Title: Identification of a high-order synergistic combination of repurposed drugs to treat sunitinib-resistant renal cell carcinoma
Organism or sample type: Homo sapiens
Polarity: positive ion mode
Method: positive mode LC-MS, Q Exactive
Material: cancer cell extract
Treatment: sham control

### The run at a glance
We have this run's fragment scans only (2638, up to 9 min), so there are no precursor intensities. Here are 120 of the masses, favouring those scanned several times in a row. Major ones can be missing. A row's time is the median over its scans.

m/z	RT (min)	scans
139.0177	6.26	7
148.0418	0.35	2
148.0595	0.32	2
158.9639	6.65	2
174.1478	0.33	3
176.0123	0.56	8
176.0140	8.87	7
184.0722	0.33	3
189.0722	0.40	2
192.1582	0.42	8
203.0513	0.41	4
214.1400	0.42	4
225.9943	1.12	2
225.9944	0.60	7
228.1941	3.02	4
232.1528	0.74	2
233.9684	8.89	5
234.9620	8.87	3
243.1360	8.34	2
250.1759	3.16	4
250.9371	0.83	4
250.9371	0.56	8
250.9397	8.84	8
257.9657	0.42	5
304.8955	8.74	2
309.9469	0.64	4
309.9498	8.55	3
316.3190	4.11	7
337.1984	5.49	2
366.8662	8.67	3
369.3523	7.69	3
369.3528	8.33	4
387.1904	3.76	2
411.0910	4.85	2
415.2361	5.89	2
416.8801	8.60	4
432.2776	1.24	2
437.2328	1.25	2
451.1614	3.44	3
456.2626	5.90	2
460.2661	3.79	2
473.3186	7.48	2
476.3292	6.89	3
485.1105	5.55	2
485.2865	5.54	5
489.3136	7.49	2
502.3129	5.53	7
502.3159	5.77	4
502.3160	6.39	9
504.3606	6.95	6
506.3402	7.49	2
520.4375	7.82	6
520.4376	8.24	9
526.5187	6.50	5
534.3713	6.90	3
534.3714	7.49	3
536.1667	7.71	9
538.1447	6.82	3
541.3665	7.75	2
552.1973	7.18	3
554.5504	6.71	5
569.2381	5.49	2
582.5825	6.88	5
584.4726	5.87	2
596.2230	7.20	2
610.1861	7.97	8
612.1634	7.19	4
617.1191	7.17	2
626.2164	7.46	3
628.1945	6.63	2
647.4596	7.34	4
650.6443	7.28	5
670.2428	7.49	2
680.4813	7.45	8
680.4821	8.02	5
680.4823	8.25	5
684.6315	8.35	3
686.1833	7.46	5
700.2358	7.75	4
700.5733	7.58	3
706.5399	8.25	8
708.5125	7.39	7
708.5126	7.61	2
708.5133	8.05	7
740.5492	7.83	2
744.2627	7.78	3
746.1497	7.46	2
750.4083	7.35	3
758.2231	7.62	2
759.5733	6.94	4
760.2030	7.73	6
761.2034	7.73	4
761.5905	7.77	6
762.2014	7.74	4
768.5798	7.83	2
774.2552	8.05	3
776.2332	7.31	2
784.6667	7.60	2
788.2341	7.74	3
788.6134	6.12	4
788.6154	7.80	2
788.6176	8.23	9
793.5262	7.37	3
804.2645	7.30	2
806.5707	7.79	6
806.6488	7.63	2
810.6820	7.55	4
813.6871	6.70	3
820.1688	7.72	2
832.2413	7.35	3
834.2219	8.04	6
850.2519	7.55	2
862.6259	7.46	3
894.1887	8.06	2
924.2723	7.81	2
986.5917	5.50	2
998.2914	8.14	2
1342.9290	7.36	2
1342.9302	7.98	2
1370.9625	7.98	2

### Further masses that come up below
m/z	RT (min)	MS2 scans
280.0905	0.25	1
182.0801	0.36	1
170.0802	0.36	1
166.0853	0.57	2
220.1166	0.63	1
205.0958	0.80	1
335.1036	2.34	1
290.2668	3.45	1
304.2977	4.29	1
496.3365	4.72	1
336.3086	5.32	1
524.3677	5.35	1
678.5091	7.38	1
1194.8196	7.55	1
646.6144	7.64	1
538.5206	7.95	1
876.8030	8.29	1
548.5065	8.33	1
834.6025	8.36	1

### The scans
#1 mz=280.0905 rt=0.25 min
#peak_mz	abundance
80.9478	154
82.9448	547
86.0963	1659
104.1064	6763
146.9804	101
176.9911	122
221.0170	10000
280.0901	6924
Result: [M+Na]+ of C8H20NO6P: Glycero-3-phosphocholine, C[N+](C)(C)CCOP(=O)([O-])OCC(O)CO. (p = 0.98). Class: Glycerophospholipids.
Structure candidates for C8H20NO6P [M+Na]+, most likely first:
  Glycero-3-phosphocholine, C[N+](C)(C)CCOP(=O)([O-])OCC(O)CO: 98%
  something else: 2%
Peak assignments:
  280.0901 C8H20NNaO6P+ (precursor)
  221.0170 C5H11NaO6P+ (*CCOP(=O)([O-])OCC(O)CO)
  104.1064 C5H14NO+ choline
  86.0963 C5H12N+

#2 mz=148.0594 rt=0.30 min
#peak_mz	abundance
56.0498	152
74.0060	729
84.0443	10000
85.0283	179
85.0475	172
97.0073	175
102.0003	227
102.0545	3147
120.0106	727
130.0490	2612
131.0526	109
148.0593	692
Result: Neutral formula C5H9NO4 ([M+H]+); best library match glutamic acid, SMILES C(CC(N)C(=O)O)C(=O)O.
Peak assignments:
  148.0593 C5H10NO4+ (precursor)
  130.0490 C5H8NO3+
  102.0545 C4H8NO2+
  85.0283 C4H5O2+
  84.0443 C4H6NO+
  56.0498 C3H6N+

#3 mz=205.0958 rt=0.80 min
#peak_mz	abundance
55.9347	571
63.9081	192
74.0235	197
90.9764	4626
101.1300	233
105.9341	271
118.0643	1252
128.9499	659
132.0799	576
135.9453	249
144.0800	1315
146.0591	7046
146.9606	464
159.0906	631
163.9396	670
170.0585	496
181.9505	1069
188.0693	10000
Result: Likely Tryptophan, NC(Cc1c[nH]c2ccccc12)C(=O)O (C11H12N2O2, [M+H]+). (p = 0.80).
Structure candidates for C11H12N2O2 [M+H]+, most likely first:
  Tryptophan, NC(Cc1c[nH]c2ccccc12)C(=O)O: 80%
  something else: 20%
Peak assignments:
  188.0693 C11H10NO2+
  170.0585 C11H8NO+
  159.0906 C10H11N2+ tryptophan immonium
  146.0591 C9H8NO+
  144.0800 C10H10N+
  132.0799 C9H10N+ (*Cc1c[nH]c2ccccc12)
  118.0643 C8H8N+ (*c1c[nH]c2ccccc12)

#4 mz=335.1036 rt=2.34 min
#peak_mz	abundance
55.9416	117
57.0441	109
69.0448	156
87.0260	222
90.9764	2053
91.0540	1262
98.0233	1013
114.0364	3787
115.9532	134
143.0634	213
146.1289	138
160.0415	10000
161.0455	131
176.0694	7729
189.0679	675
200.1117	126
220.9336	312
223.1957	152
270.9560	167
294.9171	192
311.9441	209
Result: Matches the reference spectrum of Penicillin G. Formula C16H18N2O4S, ion [M+H]+, structure C1(C(=O)O)N2C(=O)C(NC(=O)Cc3ccccc3)C2SC1(C)C.
Peak assignments:
  176.0694 C10H10NO2+
  160.0415 C6H10NO2S+
  143.0634 C6H11N2S+
  114.0364 C5H8NS+
  98.0233 C4H4NO2+
  91.0540 C7H7+ benzyl/tropylium
  87.0260 C4H7S+
  69.0448 C3H5N2+

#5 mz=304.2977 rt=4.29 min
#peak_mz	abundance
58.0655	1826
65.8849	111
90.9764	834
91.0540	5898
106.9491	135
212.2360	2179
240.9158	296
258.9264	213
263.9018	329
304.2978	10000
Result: [M]+ of C21H38N: Benzododecinium, CCCCCCCCCCCC[N+](C)(C)Cc1ccccc1, or an isomer much like it. (p = 0.96).
Peak assignments:
  304.2978 C21H38N+ (precursor)
  212.2360 C14H30N+
  91.0540 C7H7+
  58.0655 C3H8N+

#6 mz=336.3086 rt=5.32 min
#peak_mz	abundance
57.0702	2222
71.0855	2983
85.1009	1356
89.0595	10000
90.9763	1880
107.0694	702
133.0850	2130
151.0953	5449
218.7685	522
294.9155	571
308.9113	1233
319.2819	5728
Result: Likely Triethylene Glycol Monododecyl Ether, CCCCCCCCCCCCOCCOCCOCCO or a close isomer (C18H38O4, [M+NH4]+). (p = 0.77).
Peak assignments:
  319.2819 C18H39O4+
  151.0953 C6H15O4+
  107.0694 C4H11O3+
  85.1009 C6H13+
  71.0855 C5H11+
  57.0702 C4H9+

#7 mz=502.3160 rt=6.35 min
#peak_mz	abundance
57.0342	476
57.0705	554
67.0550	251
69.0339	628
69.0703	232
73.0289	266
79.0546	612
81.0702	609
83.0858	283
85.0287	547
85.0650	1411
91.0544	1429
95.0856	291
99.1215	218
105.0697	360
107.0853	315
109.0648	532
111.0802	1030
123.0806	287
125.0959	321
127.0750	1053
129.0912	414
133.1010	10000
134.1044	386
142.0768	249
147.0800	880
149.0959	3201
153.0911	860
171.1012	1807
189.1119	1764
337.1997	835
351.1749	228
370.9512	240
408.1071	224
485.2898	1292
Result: [M+NH4]+ of C29H40O6; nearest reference OC(CO)C1OC(c2ccc(CCC)cc2)OC2C(CCC)OC(c3ccc(CCC)cc3)OC12, or a close isomer.
Peak assignments:
  485.2898 C29H41O6+
  189.1119 C9H17O4+
  171.1012 C9H15O3+
  153.0911 C9H13O2+
  149.0959 C10H13O+
  147.0800 C10H11O+
  133.1010 C10H13+
  109.0648 C7H9O+
  105.0697 C8H9+
  91.0544 C7H7+
  85.0650 C5H9O+
  79.0546 C6H7+

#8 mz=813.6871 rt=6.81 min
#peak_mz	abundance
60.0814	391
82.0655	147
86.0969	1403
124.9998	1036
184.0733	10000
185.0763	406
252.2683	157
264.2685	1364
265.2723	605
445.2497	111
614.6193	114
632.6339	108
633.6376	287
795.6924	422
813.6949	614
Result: [M+H]+ of SM 42:2;O2, C47H93N2O6P (rule-based lipid annotation).
Peak assignments:
  813.6949 C47H94N2O6P+ (precursor)
  264.2685 C18H34N+
  184.0733 C5H15NO4P+
  86.0969 C5H12N+

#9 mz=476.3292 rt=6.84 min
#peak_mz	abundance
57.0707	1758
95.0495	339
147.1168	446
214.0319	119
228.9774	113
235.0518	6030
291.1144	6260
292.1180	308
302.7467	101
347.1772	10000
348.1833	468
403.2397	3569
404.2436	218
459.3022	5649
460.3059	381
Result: Tentatively bis(2,4-ditert-butylphenyl) hydrogen phosphite, CC(C)(C)c1ccc(OP(O)Oc2ccc(C(C)(C)C)cc2C(C)(C)C)c(C(C)(C)C)c1 (C28H43O3P, [M+NH4]+). (p = 0.58).
Structure candidates for C28H43O3P [M+NH4]+, most likely first:
  bis(2,4-ditert-butylphenyl) hydrogen phosphite, CC(C)(C)c1ccc(OP(O)Oc2ccc(C(C)(C)C)cc2C(C)(C)C)c(C(C)(C)C)c1: 58%
  something else: 42%
Peak assignments:
  459.3022 C28H44O3P+
  403.2397 C24H36O3P+
  347.1772 C20H28O3P+
  291.1144 C16H20O3P+
  235.0518 C12H12O3P+
  147.1168 C11H15+
  57.0707 C4H9+

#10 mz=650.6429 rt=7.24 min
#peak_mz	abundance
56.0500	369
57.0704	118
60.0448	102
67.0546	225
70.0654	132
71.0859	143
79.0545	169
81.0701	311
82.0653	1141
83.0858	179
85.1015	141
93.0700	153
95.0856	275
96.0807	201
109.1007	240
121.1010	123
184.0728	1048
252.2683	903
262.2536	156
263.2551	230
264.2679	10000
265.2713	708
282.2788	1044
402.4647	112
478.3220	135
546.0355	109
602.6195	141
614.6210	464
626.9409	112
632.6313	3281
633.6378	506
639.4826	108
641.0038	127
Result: Level 3: Cer 18:1;O2/24:0 | C42H83NO3 | [M+H]+.
Peak assignments:
  632.6313 C42H82NO2+
  614.6210 C42H80NO+
  282.2788 C18H36NO+
  264.2679 C18H34N+
  252.2683 C17H34N+
  82.0653 C5H8N+

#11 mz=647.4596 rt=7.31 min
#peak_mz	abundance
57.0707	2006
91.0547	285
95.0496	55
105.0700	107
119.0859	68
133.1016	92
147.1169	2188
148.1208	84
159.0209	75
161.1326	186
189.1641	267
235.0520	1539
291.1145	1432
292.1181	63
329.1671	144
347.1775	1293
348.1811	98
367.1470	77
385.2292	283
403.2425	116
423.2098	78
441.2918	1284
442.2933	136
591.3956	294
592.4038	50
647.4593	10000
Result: Tentatively Irgafos 168, CC(C)(C)c1ccc(OP(Oc2ccc(C(C)(C)C)cc2C(C)(C)C)Oc2ccc(C(C)(C)C)cc2C(C)(C)C)c(C(C)(C)C)c1 (C42H63O3P, [M+H]+). (p = 0.51).
Structure candidates for C42H63O3P [M+H]+, most likely first:
  Irgafos 168, CC(C)(C)c1ccc(OP(Oc2ccc(C(C)(C)C)cc2C(C)(C)C)Oc2ccc(C(C)(C)C)cc2C(C)(C)C)c(C(C)(C)C)c1: 51%
  tris(3,5-ditert-butylphenyl) phosphite, CC(C)(C)c1cc(OP(Oc2cc(C(C)(C)C)cc(C(C)(C)C)c2)Oc2cc(C(C)(C)C)cc(C(C)(C)C)c2)cc(C(C)(C)C)c1: 7%
  something else: 42%
Peak assignments:
  647.4593 C42H64O3P+ (precursor)
  591.3956 C38H56O3P+
  403.2425 C24H36O3P+
  189.1641 C14H21+
  161.1326 C12H17+
  147.1169 C11H15+
  133.1016 C10H13+
  105.0700 C8H9+
  91.0547 C7H7+
  57.0707 C4H9+

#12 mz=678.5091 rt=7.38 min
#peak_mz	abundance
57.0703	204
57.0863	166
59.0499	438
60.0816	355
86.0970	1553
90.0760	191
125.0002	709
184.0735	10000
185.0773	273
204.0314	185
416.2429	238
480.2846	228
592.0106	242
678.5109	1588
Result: phosphatidylcholine; PC 28:0; C36H72NO8P; [M+H]+.
Peak assignments:
  678.5109 C36H73NO8P+ (precursor)
  184.0735 C5H15NO4P+
  125.0002 C2H6O4P+
  86.0970 C5H12N+
  59.0499 C3H7O+

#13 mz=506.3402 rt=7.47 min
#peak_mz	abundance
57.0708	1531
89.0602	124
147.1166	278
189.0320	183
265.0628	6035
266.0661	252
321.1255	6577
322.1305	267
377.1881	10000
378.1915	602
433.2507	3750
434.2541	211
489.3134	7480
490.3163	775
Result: Tentatively bis(2,4-ditert-butylphenyl) methyl phosphate, COP(=O)(Oc1ccc(C(C)(C)C)cc1C(C)(C)C)Oc1ccc(C(C)(C)C)cc1C(C)(C)C (C29H45O4P, [M+NH4]+). (p = 0.64).
Structure candidates for C29H45O4P [M+NH4]+, most likely first:
  bis(2,4-ditert-butylphenyl) methyl phosphate, COP(=O)(Oc1ccc(C(C)(C)C)cc1C(C)(C)C)Oc1ccc(C(C)(C)C)cc1C(C)(C)C: 64%
  something else: 36%
Peak assignments:
  489.3134 C29H46O4P+
  433.2507 C25H38O4P+
  377.1881 C21H30O4P+
  321.1255 C17H22O4P+
  57.0708 C4H9+

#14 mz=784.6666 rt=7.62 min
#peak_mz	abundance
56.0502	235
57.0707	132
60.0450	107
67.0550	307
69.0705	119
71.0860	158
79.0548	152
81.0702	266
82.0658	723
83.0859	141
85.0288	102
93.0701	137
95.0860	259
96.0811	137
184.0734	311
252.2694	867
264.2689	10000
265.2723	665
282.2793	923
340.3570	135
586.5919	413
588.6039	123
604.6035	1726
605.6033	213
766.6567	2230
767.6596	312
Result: Fragments are those of a hexosylceramide. Mass fits HexCer 18:1;O2/22:0, C46H89NO8, as [M+H]+.
Peak assignments:
  766.6567 C46H88NO7+
  604.6035 C40H78NO2+
  586.5919 C40H76NO+
  282.2793 C18H36NO+
  264.2689 C18H34N+
  252.2694 C17H34N+
  82.0658 C5H8N+

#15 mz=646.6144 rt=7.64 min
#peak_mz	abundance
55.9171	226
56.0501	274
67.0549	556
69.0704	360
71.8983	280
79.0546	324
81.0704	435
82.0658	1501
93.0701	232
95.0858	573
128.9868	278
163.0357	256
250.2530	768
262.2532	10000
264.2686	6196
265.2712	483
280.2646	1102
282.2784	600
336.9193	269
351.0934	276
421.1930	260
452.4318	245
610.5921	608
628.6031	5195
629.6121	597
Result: ceramide; Cer 42:3;O2; C42H79NO3; [M+H]+.
Peak assignments:
  628.6031 C42H78NO2+
  610.5921 C42H76NO+
  282.2784 C18H36NO+
  280.2646 C18H34NO+
  264.2686 C18H34N+
  262.2532 C18H32N+
  250.2530 C17H32N+
  95.0858 C7H11+
  82.0658 C5H8N+
  81.0704 C6H9+
  67.0549 C5H7+

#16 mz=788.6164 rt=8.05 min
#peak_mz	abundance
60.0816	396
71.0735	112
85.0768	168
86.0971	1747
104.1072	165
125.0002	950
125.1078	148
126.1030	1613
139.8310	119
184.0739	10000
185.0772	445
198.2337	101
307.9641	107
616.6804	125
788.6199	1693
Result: Fragments are those of a phosphatidylcholine. Mass fits PC 36:1, C44H86NO8P, as [M+H]+. Sum composition; the individual chains are not resolved.
Peak assignments:
  788.6199 C44H87NO8P+ (precursor)
  184.0739 C5H15NO4P+
  125.0002 C2H6O4P+
  86.0971 C5H12N+

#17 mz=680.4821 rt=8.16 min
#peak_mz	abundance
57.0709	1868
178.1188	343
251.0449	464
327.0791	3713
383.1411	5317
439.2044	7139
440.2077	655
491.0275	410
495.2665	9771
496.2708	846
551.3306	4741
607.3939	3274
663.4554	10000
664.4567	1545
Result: Likely Tris(2,4-di-tert-butylphenyl)phosphate, CC(C)(C)c1ccc(OP(=O)(Oc2ccc(C(C)(C)C)cc2C(C)(C)C)Oc2ccc(C(C)(C)C)cc2C(C)(C)C)c(C(C)(C)C)c1 (C42H63O4P, [M+NH4]+). (p = 0.85). Class: Organic phosphoric acids and derivatives.
Structure candidates for C42H63O4P [M+NH4]+, most likely first:
  Tris(2,4-di-tert-butylphenyl)phosphate, CC(C)(C)c1ccc(OP(=O)(Oc2ccc(C(C)(C)C)cc2C(C)(C)C)Oc2ccc(C(C)(C)C)cc2C(C)(C)C)c(C(C)(C)C)c1: 85%
  something else: 15%
Peak assignments:
  663.4554 C42H64O4P+
  607.3939 C38H56O4P+
  551.3306 C34H48O4P+
  495.2665 C30H40O4P+
  439.2044 C26H32O4P+
  383.1411 C22H24O4P+
  251.0449 C12H12O4P+
  57.0709 C4H9+ (*C(C)(C)C)

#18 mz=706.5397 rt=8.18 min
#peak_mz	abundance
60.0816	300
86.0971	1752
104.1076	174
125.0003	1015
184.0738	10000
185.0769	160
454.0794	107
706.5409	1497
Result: Fragments are those of a phosphatidylcholine. Mass fits PC 30:0, C38H76NO8P, as [M+H]+. Only the total of carbons and double bonds is known.
Peak assignments:
  706.5409 C38H77NO8P+ (precursor)
  184.0738 C5H15NO4P+
  125.0003 C2H6O4P+
  86.0971 C5H12N+

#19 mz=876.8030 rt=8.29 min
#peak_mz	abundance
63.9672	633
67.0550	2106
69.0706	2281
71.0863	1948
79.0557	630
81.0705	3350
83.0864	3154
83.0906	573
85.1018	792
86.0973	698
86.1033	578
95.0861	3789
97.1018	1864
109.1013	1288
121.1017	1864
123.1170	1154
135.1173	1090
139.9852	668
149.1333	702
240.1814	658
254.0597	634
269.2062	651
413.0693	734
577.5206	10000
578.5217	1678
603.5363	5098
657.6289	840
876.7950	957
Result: [M+NH4]+ of TG 52:2, C55H102O6 (rule-based lipid annotation). Sum composition; the individual chains are not resolved.
Peak assignments:
  876.7950 C55H106NO6+ (precursor)
  603.5363 C39H71O4+
  577.5206 C37H69O4+
  149.1333 C11H17+
  135.1173 C10H15+
  123.1170 C9H15+
  121.1017 C9H13+
  109.1013 C8H13+
  97.1018 C7H13+
  95.0861 C7H11+
  85.1018 C6H13+
  83.0864 C6H11+
  81.0705 C6H9+
  79.0557 C6H7+
  71.0863 C5H11+
  69.0706 C5H9+
  67.0550 C5H7+

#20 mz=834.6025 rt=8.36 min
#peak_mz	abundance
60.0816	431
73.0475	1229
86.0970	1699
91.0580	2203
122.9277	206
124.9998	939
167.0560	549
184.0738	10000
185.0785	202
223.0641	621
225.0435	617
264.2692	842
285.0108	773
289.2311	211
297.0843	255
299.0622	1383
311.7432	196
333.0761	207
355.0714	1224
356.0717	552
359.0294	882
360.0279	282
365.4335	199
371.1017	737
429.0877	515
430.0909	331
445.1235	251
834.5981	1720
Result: Level 3: PC 40:6 | C48H84NO8P | [M+H]+.
Peak assignments:
  834.5981 C48H85NO8P+ (precursor)
  264.2692 C18H34N+
  184.0738 C5H15NO4P+
  124.9998 C2H6O4P+
  86.0970 C5H12N+
  60.0816 C3H10N+

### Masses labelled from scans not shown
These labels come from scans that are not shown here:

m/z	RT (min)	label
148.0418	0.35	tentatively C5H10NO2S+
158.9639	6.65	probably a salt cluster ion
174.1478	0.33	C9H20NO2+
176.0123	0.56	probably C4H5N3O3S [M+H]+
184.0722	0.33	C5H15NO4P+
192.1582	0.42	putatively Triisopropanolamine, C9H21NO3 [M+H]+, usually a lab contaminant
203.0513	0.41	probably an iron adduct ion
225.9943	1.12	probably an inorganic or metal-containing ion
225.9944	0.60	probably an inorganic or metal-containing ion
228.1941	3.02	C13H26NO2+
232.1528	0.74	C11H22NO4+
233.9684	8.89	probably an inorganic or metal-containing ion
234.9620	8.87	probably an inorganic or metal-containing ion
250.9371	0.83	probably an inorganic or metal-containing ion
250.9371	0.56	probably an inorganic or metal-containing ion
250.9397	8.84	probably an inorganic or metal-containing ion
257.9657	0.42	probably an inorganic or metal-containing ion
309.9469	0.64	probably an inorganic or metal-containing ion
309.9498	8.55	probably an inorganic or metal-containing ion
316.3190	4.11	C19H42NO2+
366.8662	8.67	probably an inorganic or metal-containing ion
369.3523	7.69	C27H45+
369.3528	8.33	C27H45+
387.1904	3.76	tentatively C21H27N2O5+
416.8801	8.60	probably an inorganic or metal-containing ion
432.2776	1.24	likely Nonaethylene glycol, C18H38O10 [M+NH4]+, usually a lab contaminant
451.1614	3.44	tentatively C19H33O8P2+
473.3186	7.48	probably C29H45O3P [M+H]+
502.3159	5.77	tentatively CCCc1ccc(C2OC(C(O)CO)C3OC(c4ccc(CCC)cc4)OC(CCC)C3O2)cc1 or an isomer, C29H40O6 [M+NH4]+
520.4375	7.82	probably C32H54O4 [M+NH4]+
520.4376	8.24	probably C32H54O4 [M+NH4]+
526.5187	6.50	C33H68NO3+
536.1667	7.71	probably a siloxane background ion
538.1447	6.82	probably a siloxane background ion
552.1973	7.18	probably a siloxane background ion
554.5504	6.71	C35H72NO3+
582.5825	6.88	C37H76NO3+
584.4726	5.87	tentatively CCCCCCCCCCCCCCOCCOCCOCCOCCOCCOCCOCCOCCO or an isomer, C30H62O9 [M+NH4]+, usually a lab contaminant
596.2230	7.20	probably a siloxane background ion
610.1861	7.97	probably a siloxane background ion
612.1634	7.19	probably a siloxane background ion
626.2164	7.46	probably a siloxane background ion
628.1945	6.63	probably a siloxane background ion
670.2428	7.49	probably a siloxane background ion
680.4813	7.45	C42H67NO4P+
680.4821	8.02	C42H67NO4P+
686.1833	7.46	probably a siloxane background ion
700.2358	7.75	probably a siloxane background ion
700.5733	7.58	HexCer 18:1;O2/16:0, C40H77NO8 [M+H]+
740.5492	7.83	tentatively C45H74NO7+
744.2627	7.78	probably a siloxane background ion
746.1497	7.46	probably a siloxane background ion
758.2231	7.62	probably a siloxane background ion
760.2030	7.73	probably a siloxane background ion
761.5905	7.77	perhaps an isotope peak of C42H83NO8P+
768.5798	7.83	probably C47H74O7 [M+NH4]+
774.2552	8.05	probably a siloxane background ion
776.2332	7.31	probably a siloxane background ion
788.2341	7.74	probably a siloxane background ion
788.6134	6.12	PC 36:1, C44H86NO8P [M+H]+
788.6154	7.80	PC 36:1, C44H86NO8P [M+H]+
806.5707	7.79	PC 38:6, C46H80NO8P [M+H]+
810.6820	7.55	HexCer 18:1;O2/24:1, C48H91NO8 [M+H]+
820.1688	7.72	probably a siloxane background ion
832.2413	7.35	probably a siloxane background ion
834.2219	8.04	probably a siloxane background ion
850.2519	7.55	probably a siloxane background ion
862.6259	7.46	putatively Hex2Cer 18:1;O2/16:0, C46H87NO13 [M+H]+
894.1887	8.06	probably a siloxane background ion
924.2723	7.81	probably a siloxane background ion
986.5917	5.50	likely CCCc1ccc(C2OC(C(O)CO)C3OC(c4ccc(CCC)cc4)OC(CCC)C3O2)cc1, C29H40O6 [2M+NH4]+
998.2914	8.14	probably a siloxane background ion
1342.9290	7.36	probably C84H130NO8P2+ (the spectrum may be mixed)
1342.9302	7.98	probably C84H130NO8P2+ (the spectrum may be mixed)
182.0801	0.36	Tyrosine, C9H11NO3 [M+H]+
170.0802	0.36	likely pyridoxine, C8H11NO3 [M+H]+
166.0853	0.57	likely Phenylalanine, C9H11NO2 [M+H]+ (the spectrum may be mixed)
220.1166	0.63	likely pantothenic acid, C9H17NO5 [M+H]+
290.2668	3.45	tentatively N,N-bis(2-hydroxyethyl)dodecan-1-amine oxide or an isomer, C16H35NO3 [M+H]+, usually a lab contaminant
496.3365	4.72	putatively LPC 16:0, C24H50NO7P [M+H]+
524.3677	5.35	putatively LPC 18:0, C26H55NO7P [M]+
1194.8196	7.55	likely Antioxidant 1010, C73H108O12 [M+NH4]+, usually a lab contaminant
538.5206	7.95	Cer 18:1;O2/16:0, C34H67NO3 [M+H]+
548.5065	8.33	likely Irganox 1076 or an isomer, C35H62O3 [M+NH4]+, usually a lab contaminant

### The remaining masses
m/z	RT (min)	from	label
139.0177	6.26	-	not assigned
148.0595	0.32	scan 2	putatively glutamic acid, C5H9NO4 [M+H]+
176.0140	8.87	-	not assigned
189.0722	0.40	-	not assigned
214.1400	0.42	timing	probably [M+Na]+ of the molecule that gives 192.1582 (putatively Triisopropanolamine), usually a lab contaminant
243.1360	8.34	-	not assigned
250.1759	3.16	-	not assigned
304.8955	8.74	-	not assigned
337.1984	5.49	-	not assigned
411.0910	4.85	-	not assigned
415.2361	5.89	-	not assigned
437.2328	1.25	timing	probably [M+Na]+ of the molecule that gives 432.2776 (likely Nonaethylene glycol), usually a lab contaminant
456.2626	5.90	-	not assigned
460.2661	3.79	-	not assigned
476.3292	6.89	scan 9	tentatively bis(2,4-ditert-butylphenyl) hydrogen phosphite, C28H43O3P [M+NH4]+, usually a lab contaminant
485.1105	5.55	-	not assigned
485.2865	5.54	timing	probably [M+H]+ of the molecule that gives 986.5917 (C29H40O6)
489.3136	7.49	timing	probably [M+H]+ of the molecule that gives 506.3402 (tentatively bis(2,4-ditert-butylphenyl) methyl phosphate), usually a lab contaminant
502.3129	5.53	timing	probably [M+NH4]+ of the molecule that gives 986.5917 (C29H40O6)
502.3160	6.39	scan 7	tentatively CCCc1ccc(C2OC(C(O)CO)C3OC(c4ccc(CCC)cc4)OC(CCC)C3O2)cc1 or an isomer, C29H40O6 [M+NH4]+
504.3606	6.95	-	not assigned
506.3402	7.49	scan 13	tentatively bis(2,4-ditert-butylphenyl) methyl phosphate, C29H45O4P [M+NH4]+, usually a lab contaminant
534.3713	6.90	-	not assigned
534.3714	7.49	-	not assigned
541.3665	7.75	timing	probably [M+K]+ of the molecule that gives 520.4375 (C32H54O4)
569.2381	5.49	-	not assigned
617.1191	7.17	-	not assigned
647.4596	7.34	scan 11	tentatively Irgafos 168, C42H63O3P [M+H]+, usually a lab contaminant
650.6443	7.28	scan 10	Cer 18:1;O2/24:0, C42H83NO3 [M+H]+
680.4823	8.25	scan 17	likely Tris(2,4-di-tert-butylphenyl)phosphate, C42H63O4P [M+NH4]+, usually a lab contaminant
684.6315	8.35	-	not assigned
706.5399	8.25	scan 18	PC 30:0, C38H76NO8P [M+H]+
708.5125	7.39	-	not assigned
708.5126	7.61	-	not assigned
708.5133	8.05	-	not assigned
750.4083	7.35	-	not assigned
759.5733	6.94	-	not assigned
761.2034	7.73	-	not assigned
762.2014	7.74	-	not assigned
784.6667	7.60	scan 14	HexCer 18:1;O2/22:0, C46H89NO8 [M+H]+
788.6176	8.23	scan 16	PC 36:1, C44H86NO8P [M+H]+
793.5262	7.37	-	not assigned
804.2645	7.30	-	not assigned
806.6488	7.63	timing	probably [M+Na]+ of the molecule that gives 784.6667 (HexCer 18:1;O2/22:0)
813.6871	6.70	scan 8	SM 42:2;O2, C47H93N2O6P [M+H]+
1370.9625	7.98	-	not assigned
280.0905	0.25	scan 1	Glycero-3-phosphocholine, C8H20NO6P [M+Na]+
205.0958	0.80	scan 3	likely Tryptophan, C11H12N2O2 [M+H]+
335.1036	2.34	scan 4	putatively Penicillin G, C16H18N2O4S [M+H]+
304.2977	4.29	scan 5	Benzododecinium or an isomer, C21H38N [M]+, usually a lab contaminant
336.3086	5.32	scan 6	likely Triethylene Glycol Monododecyl Ether or an isomer, C18H38O4 [M+NH4]+, usually a lab contaminant
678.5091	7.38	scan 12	PC 28:0, C36H72NO8P [M+H]+
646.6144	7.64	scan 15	Cer 42:3;O2, C42H79NO3 [M+H]+
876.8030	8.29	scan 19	TG 52:2, C55H102O6 [M+NH4]+
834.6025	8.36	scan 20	PC 40:6, C48H84NO8P [M+H]+

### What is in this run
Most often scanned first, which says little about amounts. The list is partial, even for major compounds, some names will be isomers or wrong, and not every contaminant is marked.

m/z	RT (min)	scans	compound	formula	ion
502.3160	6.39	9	tentatively CCCc1ccc(C2OC(C(O)CO)C3OC(c4ccc(CCC)cc4)OC(CCC)C3O2)cc1 or an isomer	C29H40O6	[M+NH4]+
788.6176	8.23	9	PC 36:1	C44H86NO8P	[M+H]+
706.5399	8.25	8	PC 30:0	C38H76NO8P	[M+H]+
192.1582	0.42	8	putatively Triisopropanolamine, usually a lab contaminant	C9H21NO3	[M+H]+
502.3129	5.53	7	likely CCCc1ccc(C2OC(C(O)CO)C3OC(c4ccc(CCC)cc4)OC(CCC)C3O2)cc1	C29H40O6	probably [M+NH4]+
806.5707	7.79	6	PC 38:6	C46H80NO8P	[M+H]+
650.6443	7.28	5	Cer 18:1;O2/24:0	C42H83NO3	[M+H]+
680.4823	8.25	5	likely Tris(2,4-di-tert-butylphenyl)phosphate, usually a lab contaminant	C42H63O4P	[M+NH4]+
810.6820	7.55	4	HexCer 18:1;O2/24:1	C48H91NO8	[M+H]+
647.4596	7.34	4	tentatively Irgafos 168, usually a lab contaminant	C42H63O3P	[M+H]+
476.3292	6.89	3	tentatively bis(2,4-ditert-butylphenyl) hydrogen phosphite, usually a lab contaminant	C28H43O3P	[M+NH4]+
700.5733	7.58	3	HexCer 18:1;O2/16:0	C40H77NO8	[M+H]+
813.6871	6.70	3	SM 42:2;O2	C47H93N2O6P	[M+H]+
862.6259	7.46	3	putatively Hex2Cer 18:1;O2/16:0	C46H87NO13	[M+H]+
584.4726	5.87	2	tentatively CCCCCCCCCCCCCCOCCOCCOCCOCCOCCOCCOCCOCCO or an isomer, usually a lab contaminant	C30H62O9	[M+NH4]+
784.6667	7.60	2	HexCer 18:1;O2/22:0	C46H89NO8	[M+H]+
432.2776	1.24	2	likely Nonaethylene glycol, usually a lab contaminant	C18H38O10	[M+NH4]+
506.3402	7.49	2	tentatively bis(2,4-ditert-butylphenyl) methyl phosphate, usually a lab contaminant	C29H45O4P	[M+NH4]+
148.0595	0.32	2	putatively glutamic acid	C5H9NO4	[M+H]+
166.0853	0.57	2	likely Phenylalanine (the spectrum may be mixed)	C9H11NO2	[M+H]+
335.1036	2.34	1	putatively Penicillin G	C16H18N2O4S	[M+H]+
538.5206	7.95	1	Cer 18:1;O2/16:0	C34H67NO3	[M+H]+
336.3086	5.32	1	likely Triethylene Glycol Monododecyl Ether or an isomer, usually a lab contaminant	C18H38O4	[M+NH4]+
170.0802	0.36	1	likely pyridoxine	C8H11NO3	[M+H]+
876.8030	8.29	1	TG 52:2	C55H102O6	[M+NH4]+
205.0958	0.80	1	likely Tryptophan	C11H12N2O2	[M+H]+
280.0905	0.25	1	Glycero-3-phosphocholine	C8H20NO6P	[M+Na]+
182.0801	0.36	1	Tyrosine	C9H11NO3	[M+H]+
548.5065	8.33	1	likely Irganox 1076 or an isomer, usually a lab contaminant	C35H62O3	[M+NH4]+
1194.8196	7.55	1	likely Antioxidant 1010, usually a lab contaminant	C73H108O12	[M+NH4]+
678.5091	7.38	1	PC 28:0	C36H72NO8P	[M+H]+
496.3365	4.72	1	putatively LPC 16:0	C24H50NO7P	[M+H]+
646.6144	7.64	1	Cer 42:3;O2	C42H79NO3	[M+H]+
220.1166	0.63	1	likely pantothenic acid	C9H17NO5	[M+H]+
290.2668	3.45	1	tentatively N,N-bis(2-hydroxyethyl)dodecan-1-amine oxide or an isomer, usually a lab contaminant	C16H35NO3	[M+H]+
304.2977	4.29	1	Benzododecinium or an isomer, usually a lab contaminant	C21H38N	[M]+
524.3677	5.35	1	putatively LPC 18:0	C26H55NO7P	[M]+
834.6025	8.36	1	PC 40:6	C48H84NO8P	[M+H]+